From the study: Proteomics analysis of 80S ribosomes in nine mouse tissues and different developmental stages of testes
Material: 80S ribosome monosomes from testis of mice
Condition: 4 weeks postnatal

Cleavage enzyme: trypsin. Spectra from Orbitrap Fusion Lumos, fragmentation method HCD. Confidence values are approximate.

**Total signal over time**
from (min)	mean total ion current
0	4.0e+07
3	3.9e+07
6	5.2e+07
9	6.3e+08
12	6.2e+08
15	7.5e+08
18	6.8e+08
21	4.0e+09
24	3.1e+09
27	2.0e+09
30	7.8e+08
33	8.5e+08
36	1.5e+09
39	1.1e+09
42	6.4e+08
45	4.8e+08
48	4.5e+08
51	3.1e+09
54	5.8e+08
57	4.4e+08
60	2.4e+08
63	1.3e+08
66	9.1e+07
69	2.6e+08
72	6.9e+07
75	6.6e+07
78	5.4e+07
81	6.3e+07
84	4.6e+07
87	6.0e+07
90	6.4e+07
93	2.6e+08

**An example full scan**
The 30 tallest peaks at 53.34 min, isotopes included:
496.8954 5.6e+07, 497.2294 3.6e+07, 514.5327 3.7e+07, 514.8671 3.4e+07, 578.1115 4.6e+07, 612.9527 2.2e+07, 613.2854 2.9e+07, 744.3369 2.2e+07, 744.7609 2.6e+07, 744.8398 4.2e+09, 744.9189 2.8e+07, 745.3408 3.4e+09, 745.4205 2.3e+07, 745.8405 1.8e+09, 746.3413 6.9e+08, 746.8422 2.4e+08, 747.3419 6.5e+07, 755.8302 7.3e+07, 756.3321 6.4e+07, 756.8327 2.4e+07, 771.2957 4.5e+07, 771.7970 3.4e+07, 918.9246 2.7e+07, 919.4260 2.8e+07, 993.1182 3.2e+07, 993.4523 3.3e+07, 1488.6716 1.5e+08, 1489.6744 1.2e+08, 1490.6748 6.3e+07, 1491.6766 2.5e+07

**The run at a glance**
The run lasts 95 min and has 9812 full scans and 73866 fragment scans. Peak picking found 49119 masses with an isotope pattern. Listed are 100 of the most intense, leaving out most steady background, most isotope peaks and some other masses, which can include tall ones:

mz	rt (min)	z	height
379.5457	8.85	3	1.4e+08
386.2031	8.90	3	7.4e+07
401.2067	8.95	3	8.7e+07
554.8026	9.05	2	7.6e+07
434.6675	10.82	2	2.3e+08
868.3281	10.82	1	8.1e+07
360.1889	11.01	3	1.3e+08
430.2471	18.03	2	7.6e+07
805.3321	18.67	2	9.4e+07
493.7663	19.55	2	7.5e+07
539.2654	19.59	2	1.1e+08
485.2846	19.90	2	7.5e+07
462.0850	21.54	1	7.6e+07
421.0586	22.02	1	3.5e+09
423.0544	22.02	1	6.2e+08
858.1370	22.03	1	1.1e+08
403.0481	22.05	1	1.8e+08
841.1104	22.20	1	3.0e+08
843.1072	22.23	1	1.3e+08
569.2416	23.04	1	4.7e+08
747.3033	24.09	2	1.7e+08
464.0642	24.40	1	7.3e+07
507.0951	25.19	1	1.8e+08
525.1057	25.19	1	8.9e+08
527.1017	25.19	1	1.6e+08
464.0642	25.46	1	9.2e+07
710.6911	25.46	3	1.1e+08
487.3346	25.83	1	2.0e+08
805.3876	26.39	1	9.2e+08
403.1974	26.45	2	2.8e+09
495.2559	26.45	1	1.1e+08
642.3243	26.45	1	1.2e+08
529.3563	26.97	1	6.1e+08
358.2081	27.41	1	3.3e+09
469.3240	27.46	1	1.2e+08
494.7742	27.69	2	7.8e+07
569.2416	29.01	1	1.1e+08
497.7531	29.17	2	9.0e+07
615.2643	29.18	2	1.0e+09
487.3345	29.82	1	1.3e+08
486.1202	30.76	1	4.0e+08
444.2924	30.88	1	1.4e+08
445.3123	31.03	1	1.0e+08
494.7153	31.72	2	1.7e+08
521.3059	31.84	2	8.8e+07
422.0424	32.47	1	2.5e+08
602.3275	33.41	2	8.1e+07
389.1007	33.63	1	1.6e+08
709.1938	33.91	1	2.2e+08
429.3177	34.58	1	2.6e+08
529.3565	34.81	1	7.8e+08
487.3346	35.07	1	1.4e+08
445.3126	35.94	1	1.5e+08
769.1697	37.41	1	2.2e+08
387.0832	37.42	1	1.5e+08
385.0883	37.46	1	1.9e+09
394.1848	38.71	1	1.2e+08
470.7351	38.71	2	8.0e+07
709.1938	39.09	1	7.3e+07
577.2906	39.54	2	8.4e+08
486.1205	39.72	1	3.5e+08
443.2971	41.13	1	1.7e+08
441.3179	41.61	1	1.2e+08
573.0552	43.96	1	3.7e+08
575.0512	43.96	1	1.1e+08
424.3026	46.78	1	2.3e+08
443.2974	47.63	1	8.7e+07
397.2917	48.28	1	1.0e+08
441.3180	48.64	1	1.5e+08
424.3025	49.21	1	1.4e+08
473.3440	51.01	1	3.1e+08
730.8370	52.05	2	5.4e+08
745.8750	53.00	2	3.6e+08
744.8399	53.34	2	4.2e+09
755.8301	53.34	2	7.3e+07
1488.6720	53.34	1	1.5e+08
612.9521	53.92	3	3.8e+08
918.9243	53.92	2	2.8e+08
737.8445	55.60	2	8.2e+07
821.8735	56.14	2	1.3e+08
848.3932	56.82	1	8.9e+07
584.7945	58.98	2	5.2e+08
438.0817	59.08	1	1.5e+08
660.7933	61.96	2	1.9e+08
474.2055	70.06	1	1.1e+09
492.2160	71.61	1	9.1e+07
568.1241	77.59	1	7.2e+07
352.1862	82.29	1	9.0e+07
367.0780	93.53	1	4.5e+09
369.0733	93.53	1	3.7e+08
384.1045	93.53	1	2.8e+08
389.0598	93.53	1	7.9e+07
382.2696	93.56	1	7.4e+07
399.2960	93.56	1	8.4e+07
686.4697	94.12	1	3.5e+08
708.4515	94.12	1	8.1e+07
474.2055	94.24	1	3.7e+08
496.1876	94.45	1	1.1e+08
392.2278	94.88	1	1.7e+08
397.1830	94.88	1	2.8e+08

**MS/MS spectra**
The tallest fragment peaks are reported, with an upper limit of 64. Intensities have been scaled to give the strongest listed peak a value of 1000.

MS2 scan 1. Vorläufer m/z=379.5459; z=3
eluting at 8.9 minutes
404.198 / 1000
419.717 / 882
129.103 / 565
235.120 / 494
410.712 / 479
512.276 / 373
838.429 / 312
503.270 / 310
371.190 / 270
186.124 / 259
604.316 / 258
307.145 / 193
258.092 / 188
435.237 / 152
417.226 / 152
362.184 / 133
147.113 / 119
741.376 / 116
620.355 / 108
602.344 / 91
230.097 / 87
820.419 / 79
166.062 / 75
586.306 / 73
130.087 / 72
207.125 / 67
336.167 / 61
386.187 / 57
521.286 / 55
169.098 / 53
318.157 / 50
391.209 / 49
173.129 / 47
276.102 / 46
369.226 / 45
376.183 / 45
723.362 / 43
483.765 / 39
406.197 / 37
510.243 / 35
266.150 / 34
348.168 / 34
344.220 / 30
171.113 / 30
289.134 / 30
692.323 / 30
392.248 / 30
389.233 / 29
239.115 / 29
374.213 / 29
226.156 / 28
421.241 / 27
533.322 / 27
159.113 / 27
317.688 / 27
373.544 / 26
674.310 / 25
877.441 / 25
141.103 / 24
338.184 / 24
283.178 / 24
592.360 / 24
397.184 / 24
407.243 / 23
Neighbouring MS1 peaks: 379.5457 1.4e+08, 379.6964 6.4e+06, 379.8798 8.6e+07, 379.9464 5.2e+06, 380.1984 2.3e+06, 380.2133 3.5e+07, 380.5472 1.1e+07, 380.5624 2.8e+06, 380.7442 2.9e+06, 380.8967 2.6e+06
Likeliest peptide: IGKPHTVPC[Carbamidomethyl]K (99%)
Protein: Small ribosomal subunit protein uS5 (Rps2, P25444)
Peak annotations: 129.103: y1-H2O, 130.087: y1-NH3, 141.103: b3-H2O++, 147.113: y1, 171.113: b2, 186.124: internal GK, 207.125: internal PH-CO, 226.156: internal KP, 230.097: internal PC[Carbamidomethyl]-CO, 235.120: internal PH, 239.115: internal HT, 258.092: internal PC[Carbamidomethyl], 283.178: internal GKP, 289.134: y2-H2O, 307.145: y2, 317.688: b6++, 318.157: internal PHT-H2O, 336.167: internal PHT, 338.184: internal HTV, 362.184: y6-H2O++, 371.190: y6++, 373.544: parent-H2O+++, 386.187: y3-H2O, 404.198: y3, 410.712: y7-H2O++, 419.717: y7++, 435.237: internal PHTV, 483.765: y8++, 503.270: y4, 512.276: y9++, 533.322: b5, 586.306: y5-H2O, 604.316: y5, 692.323: internal PHTVPC[Carbamidomethyl], 723.362: y6-H2O, 741.376: y6, 820.419: y7-H2O, 838.429: y7

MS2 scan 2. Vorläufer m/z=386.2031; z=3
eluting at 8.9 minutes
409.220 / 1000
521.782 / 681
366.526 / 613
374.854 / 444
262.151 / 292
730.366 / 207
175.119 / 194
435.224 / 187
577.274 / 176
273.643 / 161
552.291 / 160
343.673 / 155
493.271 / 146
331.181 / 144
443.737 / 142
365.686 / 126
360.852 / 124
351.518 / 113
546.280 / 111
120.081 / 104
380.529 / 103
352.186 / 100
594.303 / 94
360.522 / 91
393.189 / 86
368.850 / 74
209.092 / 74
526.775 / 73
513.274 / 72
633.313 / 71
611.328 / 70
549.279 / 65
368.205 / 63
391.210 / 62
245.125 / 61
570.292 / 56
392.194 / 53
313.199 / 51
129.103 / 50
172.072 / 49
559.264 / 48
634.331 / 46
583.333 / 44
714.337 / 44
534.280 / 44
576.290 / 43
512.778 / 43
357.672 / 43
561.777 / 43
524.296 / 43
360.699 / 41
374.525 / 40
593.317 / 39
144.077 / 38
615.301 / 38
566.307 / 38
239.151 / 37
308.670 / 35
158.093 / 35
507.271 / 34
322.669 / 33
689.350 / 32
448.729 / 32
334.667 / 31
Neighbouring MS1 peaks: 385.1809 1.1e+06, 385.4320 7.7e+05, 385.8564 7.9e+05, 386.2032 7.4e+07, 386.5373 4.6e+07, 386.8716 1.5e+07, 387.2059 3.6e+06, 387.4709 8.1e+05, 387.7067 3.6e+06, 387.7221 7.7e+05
Likeliest peptide: NGVRPSHFSR (99%)
Protein: Small ribosomal subunit protein eS19 (Rps19, Q9CZX8)
Peak annotations: 120.081: F immonium, 144.077: a2, 158.093: y1-NH3, 172.072: b2, 175.119: y1, 245.125: y2-NH3, 262.151: y2, 273.643: y4++, 313.199: internal GVR, 365.686: y6++, 380.529: parent-NH3+++, 391.210: y3-H2O, 392.194: y3-NH3, 409.220: y3, 435.224: y7-NH3++, 443.737: y7++, 493.271: y8++, 507.271: b5-NH3, 512.778: y9-H2O++, 513.274: y9-NH3++, 521.782: y9++, 524.296: b5, 546.280: y4, 583.333: a6, 593.317: b6-H2O, 594.303: b6-NH3, 611.328: b6, 615.301: y5-H2O, 633.313: y5, 730.366: y6

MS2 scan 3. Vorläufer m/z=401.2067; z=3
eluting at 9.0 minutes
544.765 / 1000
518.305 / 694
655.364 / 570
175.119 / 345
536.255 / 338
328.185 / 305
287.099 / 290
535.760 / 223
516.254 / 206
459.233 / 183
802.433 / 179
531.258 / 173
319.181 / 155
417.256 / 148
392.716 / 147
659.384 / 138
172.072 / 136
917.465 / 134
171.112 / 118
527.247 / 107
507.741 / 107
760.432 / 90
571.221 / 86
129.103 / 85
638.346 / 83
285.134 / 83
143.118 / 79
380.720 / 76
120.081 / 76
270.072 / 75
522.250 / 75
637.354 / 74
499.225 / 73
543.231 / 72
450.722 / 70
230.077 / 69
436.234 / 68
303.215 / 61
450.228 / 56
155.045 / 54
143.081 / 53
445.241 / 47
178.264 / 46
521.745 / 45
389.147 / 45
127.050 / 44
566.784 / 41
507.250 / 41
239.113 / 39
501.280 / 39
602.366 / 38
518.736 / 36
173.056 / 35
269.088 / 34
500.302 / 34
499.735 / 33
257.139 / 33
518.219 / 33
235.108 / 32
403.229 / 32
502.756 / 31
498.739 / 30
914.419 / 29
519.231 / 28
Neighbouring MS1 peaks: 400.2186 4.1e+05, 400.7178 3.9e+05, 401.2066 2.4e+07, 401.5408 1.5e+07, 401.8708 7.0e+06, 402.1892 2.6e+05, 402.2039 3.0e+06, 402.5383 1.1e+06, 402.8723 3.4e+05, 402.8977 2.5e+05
Likeliest peptide: LGNDFHTNKR (99%)
Protein: Small ribosomal subunit protein eS17 (Rps17, P63276)
Peak annotations: 120.081: F immonium, 143.118: a2, 171.112: b2, 172.072: internal GN, 175.119: y1, 230.077: internal ND, 239.113: internal HT, 257.139: internal FH-CO, 285.134: internal FH, 287.099: internal GND, 303.215: y2, 319.181: y5-H2O++, 328.185: y5++, 392.716: y6-H2O++, 417.256: y3, 450.228: y7-H2O++, 450.722: y7-NH3++, 459.233: y7++, 501.280: y4-NH3, 507.250: y8-H2O++, 507.741: y8-NH3++, 516.254: y8++, 518.305: y4, 535.760: y9-H2O++, 536.255: y9-NH3++, 544.765: y9++, 637.354: y5-H2O, 655.364: y5, 802.433: y6, 917.465: y7

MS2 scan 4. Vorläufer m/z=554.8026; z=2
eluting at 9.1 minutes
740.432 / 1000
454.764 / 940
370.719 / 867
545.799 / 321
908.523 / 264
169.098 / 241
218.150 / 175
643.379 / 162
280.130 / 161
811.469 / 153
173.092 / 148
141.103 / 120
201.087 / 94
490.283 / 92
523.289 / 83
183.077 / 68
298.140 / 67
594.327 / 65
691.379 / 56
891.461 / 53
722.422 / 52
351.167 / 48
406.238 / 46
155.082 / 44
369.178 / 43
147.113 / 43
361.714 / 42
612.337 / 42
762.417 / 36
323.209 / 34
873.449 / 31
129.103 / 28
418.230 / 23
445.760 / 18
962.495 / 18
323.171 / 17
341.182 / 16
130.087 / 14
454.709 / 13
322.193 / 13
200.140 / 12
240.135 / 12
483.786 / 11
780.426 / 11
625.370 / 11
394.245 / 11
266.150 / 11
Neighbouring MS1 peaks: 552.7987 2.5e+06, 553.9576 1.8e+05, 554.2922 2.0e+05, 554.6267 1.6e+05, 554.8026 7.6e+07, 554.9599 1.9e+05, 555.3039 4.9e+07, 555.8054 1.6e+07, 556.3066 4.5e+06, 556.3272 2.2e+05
Likeliest peptide: EAPAPPKAEAK (99%)
Protein: Large ribosomal subunit protein uL23 (Rpl23a, P62751)
Peak annotations: 129.103: y1-H2O, 130.087: y1-NH3, 141.103: internal AP-CO, 147.113: y1, 169.098: internal AP, 173.092: a2, 183.077: b2-H2O, 200.140: y2-H2O, 201.087: b2, 218.150: y2, 240.135: internal APA, 266.150: internal PAP, 280.130: b3-H2O, 298.140: b3, 322.193: y6++, 323.209: internal PPK, 341.182: a4, 351.167: b4-H2O, 361.714: y7-H2O++, 369.178: b4, 370.719: y7++, 394.245: internal APPK, 406.238: y8++, 418.230: y4, 445.760: y9-H2O++, 454.764: y9++, 490.283: y10++, 523.289: internal PPKAE, 545.799: parent-H2O++, 594.327: internal PPKAEA, 625.370: y6-H2O, 643.379: y6, 691.379: b7, 722.422: y7-H2O, 740.432: y7, 762.417: b8, 811.469: y8, 873.449: b9-H2O, 891.461: b9, 908.523: y9, 962.495: b10

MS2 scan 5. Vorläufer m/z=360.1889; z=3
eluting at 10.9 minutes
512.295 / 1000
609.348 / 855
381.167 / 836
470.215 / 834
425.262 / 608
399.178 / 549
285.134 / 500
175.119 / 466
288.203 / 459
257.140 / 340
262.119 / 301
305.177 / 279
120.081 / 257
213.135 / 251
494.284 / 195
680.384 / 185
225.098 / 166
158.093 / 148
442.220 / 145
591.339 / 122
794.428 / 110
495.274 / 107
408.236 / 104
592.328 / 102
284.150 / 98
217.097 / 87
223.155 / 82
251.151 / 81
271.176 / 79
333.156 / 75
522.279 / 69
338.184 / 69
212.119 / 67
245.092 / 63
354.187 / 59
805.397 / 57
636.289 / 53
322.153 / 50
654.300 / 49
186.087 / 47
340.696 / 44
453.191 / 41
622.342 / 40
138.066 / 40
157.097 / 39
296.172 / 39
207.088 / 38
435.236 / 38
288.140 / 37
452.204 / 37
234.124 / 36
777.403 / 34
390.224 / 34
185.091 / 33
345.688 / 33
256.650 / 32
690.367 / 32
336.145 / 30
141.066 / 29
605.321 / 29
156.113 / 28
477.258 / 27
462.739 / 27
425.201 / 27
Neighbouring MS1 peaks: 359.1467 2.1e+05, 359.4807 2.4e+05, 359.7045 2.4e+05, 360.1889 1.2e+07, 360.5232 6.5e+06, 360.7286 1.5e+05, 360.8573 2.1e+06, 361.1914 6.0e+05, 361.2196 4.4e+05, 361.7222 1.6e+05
Likeliest peptide: HFNAPSHIR (99%)
Protein: Large ribosomal subunit protein uL24 (Rpl26, P61255)
Peak annotations: 120.081: F immonium, 157.097: internal PS-CO, 158.093: y1-NH3, 175.119: y1, 185.091: internal PS, 186.087: internal NA, 207.088: internal SH-H2O, 213.135: y3++, 223.155: internal HI-CO, 225.098: internal SH, 234.124: internal FN-CO, 251.151: internal HI, 256.650: y4++, 257.140: a2, 262.119: internal FN, 271.176: y2-NH3, 285.134: b2, 288.203: y2, 296.172: y5-H2O++, 305.177: y5++, 322.153: internal PSH, 333.156: internal FNA, 338.184: internal SHI, 340.696: y6++, 354.187: parent-H2O+++, 381.167: b3-H2O, 399.178: b3, 408.236: y3-NH3, 425.262: y3, 435.236: internal PSHI, 442.220: a4, 452.204: b4-H2O, 453.191: b4-NH3, 462.739: y8-NH3++, 470.215: b4, 494.284: y4-H2O, 512.295: y4, 591.339: y5-H2O, 609.348: y5, 636.289: b6-H2O, 654.300: b6, 680.384: y6, 777.403: y7-NH3, 794.428: y7

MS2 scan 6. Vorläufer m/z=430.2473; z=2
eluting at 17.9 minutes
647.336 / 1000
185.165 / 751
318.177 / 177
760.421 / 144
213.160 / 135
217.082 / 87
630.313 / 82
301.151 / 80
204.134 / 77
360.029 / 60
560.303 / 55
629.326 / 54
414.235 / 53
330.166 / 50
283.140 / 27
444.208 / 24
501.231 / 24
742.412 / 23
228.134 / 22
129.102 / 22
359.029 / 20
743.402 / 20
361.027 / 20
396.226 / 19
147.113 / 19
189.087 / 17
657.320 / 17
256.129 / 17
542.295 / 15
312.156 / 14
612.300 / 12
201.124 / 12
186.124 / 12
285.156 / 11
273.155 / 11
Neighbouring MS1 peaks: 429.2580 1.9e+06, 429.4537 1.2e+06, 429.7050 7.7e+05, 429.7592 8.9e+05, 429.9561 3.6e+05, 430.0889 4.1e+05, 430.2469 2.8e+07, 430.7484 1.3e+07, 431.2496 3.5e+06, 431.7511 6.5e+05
Likeliest peptide: VISELNGK (99%)
Protein: Large ribosomal subunit protein P2 (Rplp2, P99027)
Peak annotations: 129.102: y1-H2O, 147.113: y1, 185.165: a2, 186.124: y2-H2O, 189.087: internal SE-CO, 201.124: internal IS, 204.134: y2, 213.160: b2, 217.082: internal SE, 228.134: internal LN, 285.156: internal LNG, 301.151: y3-NH3, 312.156: internal ISE-H2O, 318.177: y3, 330.166: internal ISE, 414.235: y4-NH3, 444.208: internal SELN, 542.295: y5-H2O, 560.303: y5, 629.326: y6-H2O, 630.313: y6-NH3, 647.336: y6, 742.412: y7-H2O, 760.421: y7

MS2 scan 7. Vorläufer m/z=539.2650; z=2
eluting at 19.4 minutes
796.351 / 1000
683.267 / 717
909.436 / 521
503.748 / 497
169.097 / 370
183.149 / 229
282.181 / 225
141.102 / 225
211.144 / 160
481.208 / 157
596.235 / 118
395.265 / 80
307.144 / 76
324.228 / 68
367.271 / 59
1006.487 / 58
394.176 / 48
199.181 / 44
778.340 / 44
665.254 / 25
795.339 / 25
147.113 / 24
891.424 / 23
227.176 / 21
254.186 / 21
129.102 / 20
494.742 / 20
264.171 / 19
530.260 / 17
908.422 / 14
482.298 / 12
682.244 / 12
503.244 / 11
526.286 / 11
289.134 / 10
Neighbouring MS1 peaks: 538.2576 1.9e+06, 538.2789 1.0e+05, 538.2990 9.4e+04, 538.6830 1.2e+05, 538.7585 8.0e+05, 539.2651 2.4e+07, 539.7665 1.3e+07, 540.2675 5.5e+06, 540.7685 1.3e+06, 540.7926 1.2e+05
Likeliest peptide: APILSDSSC[Carbamidomethyl]K (99%)
Protein: Serine protease 1 (PRSS1, P00760, Bos taurus), a common contaminant
Peak annotations: 129.102: y1-H2O, 141.102: a2, 147.113: y1, 169.097: b2, 183.149: internal PI-CO, 199.181: internal IL-CO, 211.144: internal PI, 227.176: internal IL, 254.186: a3, 264.171: b3-H2O, 282.181: b3, 289.134: y2-H2O, 307.144: y2, 324.228: internal PIL, 367.271: a4, 394.176: y3, 395.265: b4, 481.208: y4, 482.298: b5, 494.742: y9-H2O++, 503.748: y9++, 526.286: internal PILSD, 530.260: parent-H2O++, 596.235: y5, 665.254: y6-H2O, 683.267: y6, 778.340: y7-H2O, 796.351: y7, 891.424: y8-H2O, 909.436: y8, 1006.487: y9

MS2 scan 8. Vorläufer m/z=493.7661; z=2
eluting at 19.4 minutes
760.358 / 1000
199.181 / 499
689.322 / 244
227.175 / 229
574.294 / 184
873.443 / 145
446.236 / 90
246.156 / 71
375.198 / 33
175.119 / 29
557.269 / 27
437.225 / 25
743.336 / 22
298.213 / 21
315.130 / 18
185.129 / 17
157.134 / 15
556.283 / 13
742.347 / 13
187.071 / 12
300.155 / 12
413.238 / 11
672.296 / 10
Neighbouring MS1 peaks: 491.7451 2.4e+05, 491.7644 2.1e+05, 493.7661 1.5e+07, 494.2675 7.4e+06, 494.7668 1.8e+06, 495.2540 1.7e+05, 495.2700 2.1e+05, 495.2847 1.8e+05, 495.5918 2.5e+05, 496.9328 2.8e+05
Likeliest peptide: LLADQAEAR (99%)
Protein: Large ribosomal subunit protein eL19 (Rpl19, P84099)
Peak annotations: 157.134: internal LA-CO, 175.119: y1, 185.129: internal LA, 187.071: internal AD, 199.181: a2, 227.175: b2, 246.156: y2, 298.213: b3, 300.155: internal LAD, 315.130: internal ADQ, 375.198: y3, 413.238: b4, 437.225: y8++, 446.236: y4, 556.283: y5-H2O, 557.269: y5-NH3, 574.294: y5, 672.296: y6-NH3, 689.322: y6, 742.347: y7-H2O, 743.336: y7-NH3, 760.358: y7, 873.443: y8

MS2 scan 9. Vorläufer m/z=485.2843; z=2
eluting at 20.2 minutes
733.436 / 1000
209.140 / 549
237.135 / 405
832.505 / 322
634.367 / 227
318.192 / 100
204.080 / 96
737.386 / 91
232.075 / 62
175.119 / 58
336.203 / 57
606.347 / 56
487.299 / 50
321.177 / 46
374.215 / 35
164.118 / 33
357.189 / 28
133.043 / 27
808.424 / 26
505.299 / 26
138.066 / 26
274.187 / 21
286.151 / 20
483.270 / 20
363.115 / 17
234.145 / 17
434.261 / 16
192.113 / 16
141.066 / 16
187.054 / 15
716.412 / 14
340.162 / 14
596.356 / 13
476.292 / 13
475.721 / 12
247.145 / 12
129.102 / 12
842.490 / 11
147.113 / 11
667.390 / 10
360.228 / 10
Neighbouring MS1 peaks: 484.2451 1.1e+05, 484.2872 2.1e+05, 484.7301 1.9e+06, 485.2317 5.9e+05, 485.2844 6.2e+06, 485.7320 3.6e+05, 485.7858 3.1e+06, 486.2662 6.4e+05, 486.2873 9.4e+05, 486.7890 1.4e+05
Likeliest peptide: HVVFIAQR (99%)
Protein: Small ribosomal subunit protein eS7 (Rps7, P62082)
Peak annotations: 175.119: y1, 209.140: a2, 237.135: b2, 247.145: internal VF, 286.151: y2-NH3, 318.192: b3-H2O, 336.203: b3, 357.189: y3-NH3, 360.228: internal VFI, 374.215: y3, 483.270: b4, 487.299: y4, 596.356: b5, 634.367: y5, 667.390: b6, 716.412: y6-NH3, 733.436: y6, 832.505: y7
Looks chimeric with: C[Carbamidomethyl]AMTALSSK (2+, m/z 484.73): 147.113: y1, 232.075: b2, 234.145: y2, 321.177: y3, 363.115: b3, 434.261: y4, 505.299: y5, 606.347: y6, 737.386: y7, 808.424: y8

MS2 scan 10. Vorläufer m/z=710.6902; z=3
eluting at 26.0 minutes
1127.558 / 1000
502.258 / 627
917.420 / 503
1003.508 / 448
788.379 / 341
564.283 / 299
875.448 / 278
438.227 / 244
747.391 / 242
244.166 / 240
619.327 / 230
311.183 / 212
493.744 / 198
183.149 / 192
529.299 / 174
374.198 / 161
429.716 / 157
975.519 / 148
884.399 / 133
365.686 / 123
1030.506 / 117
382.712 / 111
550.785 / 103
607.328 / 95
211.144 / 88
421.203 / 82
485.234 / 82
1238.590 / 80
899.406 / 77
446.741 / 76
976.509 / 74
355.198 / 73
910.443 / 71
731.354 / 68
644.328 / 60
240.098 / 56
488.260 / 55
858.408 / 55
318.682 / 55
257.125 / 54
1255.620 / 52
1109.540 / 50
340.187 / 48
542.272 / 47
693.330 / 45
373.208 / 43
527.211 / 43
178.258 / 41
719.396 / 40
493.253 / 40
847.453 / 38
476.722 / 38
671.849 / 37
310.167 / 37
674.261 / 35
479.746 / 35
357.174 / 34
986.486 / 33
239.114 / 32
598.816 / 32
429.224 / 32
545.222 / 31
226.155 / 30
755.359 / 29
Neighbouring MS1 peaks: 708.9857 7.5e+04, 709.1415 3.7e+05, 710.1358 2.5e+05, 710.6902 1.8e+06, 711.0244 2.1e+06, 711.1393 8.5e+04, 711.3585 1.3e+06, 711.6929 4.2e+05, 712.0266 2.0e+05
Likeliest peptide: GPRPPNQQQPIEGSDGVEPK (99%)
Protein: Y-box-binding protein 2 (Ybx2, Q9Z2C8)
Peak annotations: 183.149: internal PI-CO, 211.144: internal PI, 226.155: y2-H2O, 244.166: y2, 257.125: internal QQ, 310.167: b6++, 311.183: b3, 340.187: internal PIE, 355.198: y3-H2O, 357.174: y7-H2O++, 365.686: b7-NH3++, 373.208: y3, 374.198: b7++, 429.224: b8-H2O++, 429.716: b8-NH3++, 438.227: b8++, 488.260: b5-NH3, 493.253: b9-H2O++, 493.744: b9-NH3++, 502.258: b9++, 529.299: y5, 542.272: b10-NH3++, 550.785: b10++, 564.283: y11++, 598.816: b11-NH3++, 607.328: b11++, 619.327: b6, 644.328: y6, 671.849: b12++, 693.330: internal PPNQQQ, 719.396: a7, 731.354: y7, 747.391: b7, 788.379: y8, 847.453: a8, 875.448: b8, 899.406: y9-H2O, 910.443: y17++, 917.420: y9, 975.519: a9, 986.486: b9-NH3, 1003.508: b9, 1030.506: y10, 1109.540: y11-H2O, 1127.558: y11, 1238.590: y12-NH3, 1255.620: y12

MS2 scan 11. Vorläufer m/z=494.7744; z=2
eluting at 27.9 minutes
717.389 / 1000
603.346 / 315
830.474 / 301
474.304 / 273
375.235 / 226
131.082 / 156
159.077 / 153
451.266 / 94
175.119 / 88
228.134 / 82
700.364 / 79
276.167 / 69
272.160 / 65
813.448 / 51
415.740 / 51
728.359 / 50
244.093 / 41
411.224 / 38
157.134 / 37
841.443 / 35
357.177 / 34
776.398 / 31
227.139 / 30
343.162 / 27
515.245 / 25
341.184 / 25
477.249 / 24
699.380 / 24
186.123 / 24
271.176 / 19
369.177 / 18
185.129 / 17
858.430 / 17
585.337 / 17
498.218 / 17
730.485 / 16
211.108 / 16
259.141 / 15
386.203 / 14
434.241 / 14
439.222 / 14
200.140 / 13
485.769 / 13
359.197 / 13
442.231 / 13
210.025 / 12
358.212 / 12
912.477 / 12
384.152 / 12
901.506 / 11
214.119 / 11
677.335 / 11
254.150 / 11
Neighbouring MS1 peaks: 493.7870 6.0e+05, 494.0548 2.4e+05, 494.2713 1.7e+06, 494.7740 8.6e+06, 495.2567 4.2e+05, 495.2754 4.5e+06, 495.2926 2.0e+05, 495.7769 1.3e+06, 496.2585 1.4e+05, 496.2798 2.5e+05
Likeliest peptide: SAINEVVTR (99%)
Protein: Large ribosomal subunit protein eL31 (Rpl31, P62900)
Peak annotations: 131.082: a2, 157.134: internal AI-CO, 159.077: b2, 175.119: y1, 185.129: internal AI, 200.140: internal IN-CO, 228.134: internal IN, 244.093: internal NE, 254.150: b3-H2O, 259.141: y2-NH3, 272.160: b3, 276.167: y2, 343.162: internal NEV, 357.177: internal INE, 358.212: y3-NH3, 359.197: y6++, 369.177: b4-NH3, 375.235: y3, 386.203: b4, 415.740: y7++, 442.231: internal NEVV, 474.304: y4, 485.769: parent-H2O++, 498.218: b5-NH3, 515.245: b5, 585.337: y5-H2O, 603.346: y5, 699.380: y6-H2O, 700.364: y6-NH3, 717.389: y6, 813.448: y7-NH3, 830.474: y7, 901.506: y8

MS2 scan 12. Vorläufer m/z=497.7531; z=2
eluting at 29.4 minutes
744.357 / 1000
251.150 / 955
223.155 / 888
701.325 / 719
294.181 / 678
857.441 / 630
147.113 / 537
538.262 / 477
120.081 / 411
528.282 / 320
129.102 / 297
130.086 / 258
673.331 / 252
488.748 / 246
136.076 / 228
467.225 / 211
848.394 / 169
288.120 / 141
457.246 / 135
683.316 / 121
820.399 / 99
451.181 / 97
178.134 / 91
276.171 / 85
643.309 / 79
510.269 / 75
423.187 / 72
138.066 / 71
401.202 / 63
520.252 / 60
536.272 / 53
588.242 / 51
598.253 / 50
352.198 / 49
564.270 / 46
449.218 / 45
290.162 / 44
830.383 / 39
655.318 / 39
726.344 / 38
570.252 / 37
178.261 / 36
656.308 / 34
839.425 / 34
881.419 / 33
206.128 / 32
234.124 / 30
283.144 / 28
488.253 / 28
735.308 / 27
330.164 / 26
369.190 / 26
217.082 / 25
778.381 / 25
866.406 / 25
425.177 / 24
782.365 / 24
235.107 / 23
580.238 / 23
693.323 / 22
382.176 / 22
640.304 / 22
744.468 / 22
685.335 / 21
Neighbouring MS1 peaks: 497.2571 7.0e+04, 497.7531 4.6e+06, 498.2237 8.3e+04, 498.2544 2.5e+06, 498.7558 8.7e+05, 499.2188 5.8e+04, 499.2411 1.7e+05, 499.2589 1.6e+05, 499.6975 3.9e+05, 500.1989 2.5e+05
Likeliest peptide: HLTDAYFK (99%)
Protein: Large ribosomal subunit protein eL6 (Rpl6, P47911)
Peak annotations: 120.081: F immonium, 129.102: y1-H2O, 130.086: y1-NH3, 136.076: Y immonium, 147.113: y1, 217.082: internal TD, 223.155: a2, 235.107: internal AY, 251.150: b2, 276.171: y2-H2O, 288.120: internal TDA, 294.181: y2, 330.164: internal LTD, 352.198: b3, 382.176: internal AYF, 401.202: internal LTDA, 449.218: b4-H2O, 451.181: internal TDAY, 457.246: y3, 467.225: b4, 488.748: parent-H2O++, 510.269: y4-H2O, 520.252: b5-H2O, 528.282: y4, 538.262: b5, 643.309: y5, 673.331: a6, 683.316: b6-H2O, 701.325: b6, 726.344: y6-H2O, 744.357: y6, 820.399: a7, 830.383: b7-H2O, 839.425: y7-H2O, 848.394: b7, 857.441: y7

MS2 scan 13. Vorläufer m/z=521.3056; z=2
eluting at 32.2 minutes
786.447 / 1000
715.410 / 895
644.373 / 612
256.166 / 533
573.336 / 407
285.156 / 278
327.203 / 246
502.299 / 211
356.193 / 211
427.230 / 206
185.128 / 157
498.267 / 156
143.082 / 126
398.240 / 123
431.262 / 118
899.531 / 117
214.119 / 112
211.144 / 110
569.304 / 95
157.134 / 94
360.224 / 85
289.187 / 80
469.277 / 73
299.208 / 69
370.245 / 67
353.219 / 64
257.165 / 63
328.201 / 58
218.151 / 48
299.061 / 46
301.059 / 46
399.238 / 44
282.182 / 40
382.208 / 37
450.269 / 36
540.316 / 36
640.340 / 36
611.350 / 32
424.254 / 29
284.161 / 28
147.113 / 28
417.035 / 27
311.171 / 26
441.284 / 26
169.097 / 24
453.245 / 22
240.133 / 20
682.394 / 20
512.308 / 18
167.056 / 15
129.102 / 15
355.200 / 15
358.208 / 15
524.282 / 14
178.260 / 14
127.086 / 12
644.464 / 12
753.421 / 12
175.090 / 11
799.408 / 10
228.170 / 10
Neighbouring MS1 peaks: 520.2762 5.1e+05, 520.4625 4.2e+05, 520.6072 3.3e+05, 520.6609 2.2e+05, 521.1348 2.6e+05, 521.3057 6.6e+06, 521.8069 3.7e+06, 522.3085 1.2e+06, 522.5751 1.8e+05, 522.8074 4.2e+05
Likeliest peptide: AAIAAAAAAAAAK (99%)
Protein: Large ribosomal subunit protein eL14 (Rpl14, Q9CR57)
Peak annotations: 129.102: y1-H2O, 143.082: b2, 147.113: y1, 157.134: internal AI-CO, 185.128: internal AI, 214.119: internal AAA, 218.151: y2, 228.170: a3, 256.166: b3, 285.156: internal AAAA, 289.187: y3, 299.208: a4, 327.203: b4, 358.208: y9++, 360.224: y4, 370.245: a5, 398.240: b5, 431.262: y5, 441.284: a6, 450.269: y11++, 469.277: b6, 502.299: y6, 540.316: b7, 573.336: y7, 611.350: b8, 644.373: y8, 682.394: b9, 715.410: y9, 753.421: b10, 786.447: y10, 899.531: y11

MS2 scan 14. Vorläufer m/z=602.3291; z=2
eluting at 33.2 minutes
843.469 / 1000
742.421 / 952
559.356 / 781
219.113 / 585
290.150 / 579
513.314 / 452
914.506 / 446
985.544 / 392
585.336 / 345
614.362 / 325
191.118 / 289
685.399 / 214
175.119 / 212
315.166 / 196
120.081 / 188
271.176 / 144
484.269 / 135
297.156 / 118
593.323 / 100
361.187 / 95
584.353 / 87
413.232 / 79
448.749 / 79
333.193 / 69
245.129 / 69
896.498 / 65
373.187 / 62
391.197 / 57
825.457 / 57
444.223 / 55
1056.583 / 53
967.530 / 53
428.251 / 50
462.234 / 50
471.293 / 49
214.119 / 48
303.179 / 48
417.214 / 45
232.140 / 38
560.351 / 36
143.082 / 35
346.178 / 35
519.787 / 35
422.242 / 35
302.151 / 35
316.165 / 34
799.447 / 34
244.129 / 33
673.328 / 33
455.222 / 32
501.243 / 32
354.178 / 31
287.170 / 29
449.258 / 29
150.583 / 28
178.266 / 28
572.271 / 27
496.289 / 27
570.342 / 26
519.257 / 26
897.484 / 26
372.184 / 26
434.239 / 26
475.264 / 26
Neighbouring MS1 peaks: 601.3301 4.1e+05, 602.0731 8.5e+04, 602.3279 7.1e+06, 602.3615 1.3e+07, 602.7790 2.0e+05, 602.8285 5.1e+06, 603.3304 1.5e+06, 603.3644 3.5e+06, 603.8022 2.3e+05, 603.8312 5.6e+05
Likeliest peptide: FAAATGATPIAGR (99%)
Protein: Small ribosomal subunit protein uS2 (Rpsa, P14206)
Peak annotations: 120.081: F immonium, 143.082: internal AA, 175.119: y1, 191.118: a2, 214.119: internal AAA, 219.113: b2, 232.140: y2, 244.129: internal AAT, 290.150: b3, 303.179: y3, 315.166: internal AAAT, 333.193: a4, 361.187: b4, 413.232: y9-H2O++, 422.242: y9++, 434.239: a5, 444.223: b5-H2O, 448.749: y10-H2O++, 462.234: b5, 484.269: y11-H2O++, 496.289: y5-NH3, 501.243: b6-H2O, 513.314: y5, 519.257: b6, 519.787: y12-H2O++, 593.323: parent-H2O++, 614.362: y6, 673.328: b8-H2O, 685.399: y7, 742.421: y8, 825.457: y9-H2O, 843.469: y9, 896.498: y10-H2O, 897.484: y10-NH3, 914.506: y10, 967.530: y11-H2O, 985.544: y11, 1056.583: y12

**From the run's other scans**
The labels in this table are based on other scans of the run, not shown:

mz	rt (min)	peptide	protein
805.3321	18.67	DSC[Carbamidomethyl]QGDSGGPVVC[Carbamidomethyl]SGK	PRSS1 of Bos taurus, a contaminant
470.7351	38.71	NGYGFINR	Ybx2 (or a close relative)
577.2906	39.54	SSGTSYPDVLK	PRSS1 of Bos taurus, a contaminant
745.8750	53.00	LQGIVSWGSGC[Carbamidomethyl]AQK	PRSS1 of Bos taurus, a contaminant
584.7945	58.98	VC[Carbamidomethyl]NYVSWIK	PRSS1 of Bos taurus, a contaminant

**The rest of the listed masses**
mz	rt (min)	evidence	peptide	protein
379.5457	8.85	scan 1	IGKPHTVPC[Carbamidomethyl]K	Rps2
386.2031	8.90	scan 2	NGVRPSHFSR	Rps19
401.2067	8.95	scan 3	LGNDFHTNKR	Rps17
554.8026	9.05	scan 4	EAPAPPKAEAK	Rpl23a
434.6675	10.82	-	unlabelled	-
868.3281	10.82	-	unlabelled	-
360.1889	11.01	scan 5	HFNAPSHIR	Rpl26
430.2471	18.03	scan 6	VISELNGK	Rplp2
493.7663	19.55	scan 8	LLADQAEAR	Rpl19
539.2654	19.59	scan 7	APILSDSSC[Carbamidomethyl]K	PRSS1 of Bos taurus, a contaminant
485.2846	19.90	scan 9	HVVFIAQR	Rps7
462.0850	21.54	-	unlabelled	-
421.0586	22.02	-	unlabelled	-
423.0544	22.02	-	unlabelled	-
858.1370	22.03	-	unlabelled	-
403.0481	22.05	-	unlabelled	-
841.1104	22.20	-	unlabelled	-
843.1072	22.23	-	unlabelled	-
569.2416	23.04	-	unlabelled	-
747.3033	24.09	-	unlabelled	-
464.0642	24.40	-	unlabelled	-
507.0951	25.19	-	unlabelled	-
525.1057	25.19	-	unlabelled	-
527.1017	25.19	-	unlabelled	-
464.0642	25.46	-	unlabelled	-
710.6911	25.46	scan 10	GPRPPNQQQPIEGSDGVEPK	Ybx2
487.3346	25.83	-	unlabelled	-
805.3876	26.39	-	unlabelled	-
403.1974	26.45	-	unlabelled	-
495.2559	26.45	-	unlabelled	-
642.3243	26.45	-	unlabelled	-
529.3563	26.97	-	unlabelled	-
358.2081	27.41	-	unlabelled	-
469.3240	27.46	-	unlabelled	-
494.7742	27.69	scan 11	SAINEVVTR	Rpl31
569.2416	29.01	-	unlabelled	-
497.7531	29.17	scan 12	HLTDAYFK	Rpl6
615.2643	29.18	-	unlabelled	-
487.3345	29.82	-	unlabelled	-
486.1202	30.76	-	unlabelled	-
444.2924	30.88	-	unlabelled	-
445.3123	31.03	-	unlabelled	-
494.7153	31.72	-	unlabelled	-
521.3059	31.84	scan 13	AAIAAAAAAAAAK	Rpl14
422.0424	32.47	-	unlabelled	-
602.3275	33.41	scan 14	FAAATGATPIAGR	Rpsa
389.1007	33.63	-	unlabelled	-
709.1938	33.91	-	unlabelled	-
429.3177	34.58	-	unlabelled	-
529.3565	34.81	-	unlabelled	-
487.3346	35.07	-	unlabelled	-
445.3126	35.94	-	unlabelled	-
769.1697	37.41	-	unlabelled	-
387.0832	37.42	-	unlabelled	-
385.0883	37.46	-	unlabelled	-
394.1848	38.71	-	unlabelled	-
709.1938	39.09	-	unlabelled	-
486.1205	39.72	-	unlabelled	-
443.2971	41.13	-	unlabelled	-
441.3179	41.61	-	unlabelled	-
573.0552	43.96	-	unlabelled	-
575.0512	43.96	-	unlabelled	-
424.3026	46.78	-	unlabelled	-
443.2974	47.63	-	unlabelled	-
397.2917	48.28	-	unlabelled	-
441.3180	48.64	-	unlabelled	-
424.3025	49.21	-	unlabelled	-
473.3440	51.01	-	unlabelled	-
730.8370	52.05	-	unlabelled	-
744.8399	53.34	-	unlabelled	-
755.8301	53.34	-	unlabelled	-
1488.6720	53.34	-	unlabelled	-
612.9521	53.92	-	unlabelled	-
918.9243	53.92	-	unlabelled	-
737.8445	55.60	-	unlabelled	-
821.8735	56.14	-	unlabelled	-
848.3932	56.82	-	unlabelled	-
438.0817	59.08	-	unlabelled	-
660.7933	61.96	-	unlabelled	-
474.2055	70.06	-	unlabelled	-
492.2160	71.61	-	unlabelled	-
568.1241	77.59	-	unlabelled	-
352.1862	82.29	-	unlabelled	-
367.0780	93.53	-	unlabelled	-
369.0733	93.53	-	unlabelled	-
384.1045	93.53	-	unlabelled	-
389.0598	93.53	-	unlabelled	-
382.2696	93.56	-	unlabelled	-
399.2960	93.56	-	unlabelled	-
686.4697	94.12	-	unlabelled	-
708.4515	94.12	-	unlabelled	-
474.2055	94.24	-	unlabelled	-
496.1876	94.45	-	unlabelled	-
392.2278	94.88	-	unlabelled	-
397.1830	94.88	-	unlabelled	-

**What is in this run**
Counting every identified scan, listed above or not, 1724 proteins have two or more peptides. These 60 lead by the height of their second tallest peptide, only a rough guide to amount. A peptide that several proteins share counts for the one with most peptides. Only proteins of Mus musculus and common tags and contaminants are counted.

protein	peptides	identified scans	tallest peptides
Serine protease 1 (PRSS1, P00760, Bos taurus), a common contaminant	38	92	8.4e+08 5.2e+08 3.6e+08
Y-box-binding protein 2 (Ybx2, Q9Z2C8)	40	118	1.1e+08 8.0e+07 7.0e+07
Small ribosomal subunit protein uS13 (Rps18, P62270)	17	40	6.4e+07 6.4e+07 6.0e+07
Small ribosomal subunit protein eS19 (Rps19, Q9CZX8)	14	33	7.4e+07 6.4e+07 6.2e+07
Small ribosomal subunit protein eS1 (Rps3a, P97351)	37	75	6.6e+07 6.1e+07 5.7e+07
Large ribosomal subunit protein uL3 (Rpl3, P27659)	35	68	6.5e+07 5.5e+07 4.5e+07
Small ribosomal subunit protein eS4 (Rps4x, P62702)	26	43	6.3e+07 5.5e+07 4.4e+07
Large ribosomal subunit protein eL15 (Rpl15, Q9CZM2)	17	33	5.2e+07 5.2e+07 5.0e+07
Large ribosomal subunit protein uL4 (Rpl4, Q9D8E6)	37	67	5.9e+07 5.1e+07 5.1e+07
SERPINE1 mRNA-binding protein 1 (Serbp1, Q9CY58)	26	61	5.5e+07 5.1e+07 4.5e+07
Large ribosomal subunit protein uL24 (Rpl26, P61255)	23	41	1.3e+08 5.1e+07 4.1e+07
Large ribosomal subunit protein eL13 (Rpl13, P47963)	19	40	6.4e+07 4.5e+07 4.3e+07
Large ribosomal subunit protein eL19 (Rpl19, P84099)	12	21	7.5e+07 4.5e+07 3.6e+07
Small ribosomal subunit protein uS3 (Rps3, P62908)	27	60	4.2e+07 4.2e+07 4.2e+07
Large ribosomal subunit protein uL2 (Rpl8, P62918)	17	36	4.3e+07 4.2e+07 3.8e+07
Large ribosomal subunit protein eL6 (Rpl6, P47911)	23	46	9.0e+07 4.1e+07 3.2e+07
Large ribosomal subunit protein eL32 (Rpl32, P62911)	15	41	9.6e+07 4.1e+07 3.3e+07
Small ribosomal subunit protein eS6 (Rps6, P62754)	16	29	4.6e+07 4.1e+07 1.9e+07
Large ribosomal subunit protein uL18 (Rpl5, P47962)	27	59	4.1e+07 4.0e+07 2.6e+07
Large ribosomal subunit protein uL11 (Rpl12, P35979)	11	19	5.8e+07 4.0e+07 3.7e+07
Large ribosomal subunit protein P2 (Rplp2, P99027)	9	13	7.6e+07 4.0e+07 1.1e+07
Albumin (Alb, P07724)	38	65	5.1e+07 3.9e+07 2.8e+07
Large ribosomal subunit protein eL8 (Rpl7a, P12970)	25	52	5.2e+07 3.9e+07 2.4e+07
Small ribosomal subunit protein uS5 (Rps2, P25444)	18	36	1.4e+08 3.9e+07 3.4e+07
Large ribosomal subunit protein eL29 (Rpl29, P47915)	10	20	5.3e+07 3.9e+07 3.0e+07
Large ribosomal subunit protein uL10 (Rplp0, P14869)	13	30	4.6e+07 3.8e+07 1.8e+07
Large ribosomal subunit protein eL30 (Rpl30, P62889)	14	25	4.0e+07 3.8e+07 3.4e+07
Endoplasmic reticulum chaperone BiP (Hspa5, P20029)	45	79	5.0e+07 3.7e+07 2.6e+07
Large ribosomal subunit protein eL28 (Rpl28, P41105)	14	28	5.0e+07 3.7e+07 3.4e+07
Large ribosomal subunit protein uL14 (Rpl23, P62830)	7	14	4.8e+07 3.7e+07 3.5e+07
Large ribosomal subunit protein uL30 (Rpl7, P14148)	31	61	4.2e+07 3.6e+07 2.8e+07
Small ribosomal subunit protein uS17 (Rps11, P62281)	25	46	3.7e+07 3.6e+07 3.0e+07
Large ribosomal subunit protein eL20 (Rpl18a, P62717)	19	31	3.7e+07 3.6e+07 2.8e+07
Small ribosomal subunit protein RACK1 (Rack1, P68040)	25	47	3.7e+07 3.5e+07 3.3e+07
Large ribosomal subunit protein uL23 (Rpl23a, P62751)	18	32	7.6e+07 3.5e+07 3.3e+07
Small ribosomal subunit protein eS12 (Rps12, P63323)	14	24	5.8e+07 3.5e+07 2.6e+07
Large ribosomal subunit protein eL34 (Rpl34, Q9D1R9)	12	18	6.7e+07 3.5e+07 3.2e+07
Polyadenylate-binding protein 1 (Pabpc1, P29341)	72	126	3.3e+07 3.3e+07 2.6e+07
Small ribosomal subunit protein eS8 (Rps8, P62242)	15	29	7.9e+07 3.3e+07 3.2e+07
Small ribosomal subunit protein uS4 (Rps9, Q6ZWN5)	18	28	3.6e+07 3.3e+07 3.2e+07
Large ribosomal subunit protein eL18 (Rpl18, P35980)	17	28	3.6e+07 3.3e+07 3.1e+07
Large ribosomal subunit protein eL27 (Rpl27, P61358)	12	20	3.3e+07 3.3e+07 1.1e+07
Y-box-binding protein 3 (Ybx3, Q9JKB3)	29	63	5.2e+07 3.2e+07 3.0e+07
Large ribosomal subunit protein uL5 (Rpl11, Q9CXW4)	14	22	5.7e+07 3.2e+07 2.9e+07
Actin, cytoplasmic 2 (Actg1, P63260) (or a close relative)	23	45	4.2e+07 3.1e+07 2.9e+07
Large ribosomal subunit protein eL14 (Rpl14, Q9CR57)	19	32	8.8e+07 3.1e+07 3.0e+07
Small ribosomal subunit protein uS2 (Rpsa, P14206)	11	26	8.1e+07 3.1e+07 2.5e+07
Large ribosomal subunit protein eL42 (Rpl36a, P83882)	13	22	5.6e+07 3.0e+07 1.7e+07
Small ribosomal subunit protein uS7 (Rps5, P97461)	11	22	3.1e+07 3.0e+07 2.0e+07
Large ribosomal subunit protein eL24 (Rpl24, Q8BP67)	12	21	3.8e+07 3.0e+07 1.9e+07
Small ribosomal subunit protein eS7 (Rps7, P62082)	12	19	7.5e+07 3.0e+07 1.7e+07
Large ribosomal subunit protein eL33 (Rpl35a, O55142)	10	16	3.0e+07 3.0e+07 1.4e+07
Small ribosomal subunit protein uS9 (Rps16, P14131)	16	37	3.9e+07 2.9e+07 2.0e+07
Large ribosomal subunit protein eL21 (Rpl21, O09167)	15	24	6.4e+07 2.8e+07 1.7e+07
Heterogeneous nuclear ribonucleoprotein M (Hnrnpm, Q9D0E1)	43	90	3.3e+07 2.6e+07 2.3e+07
Heat shock-related 70 kDa protein 2 (Hspa2, P17156)	39	72	3.3e+07 2.6e+07 2.5e+07
Large ribosomal subunit protein uL13 (Rpl13a, P19253)	16	42	3.3e+07 2.5e+07 1.9e+07
Large ribosomal subunit protein eL31 (Rpl31, P62900)	9	22	7.8e+07 2.5e+07 2.4e+07
Small ribosomal subunit protein uS11 (Rps14, P62264)	17	26	6.0e+07 2.4e+07 1.1e+07
Small ribosomal subunit protein eS25 (Rps25, P62852)	11	22	6.4e+07 2.4e+07 2.4e+07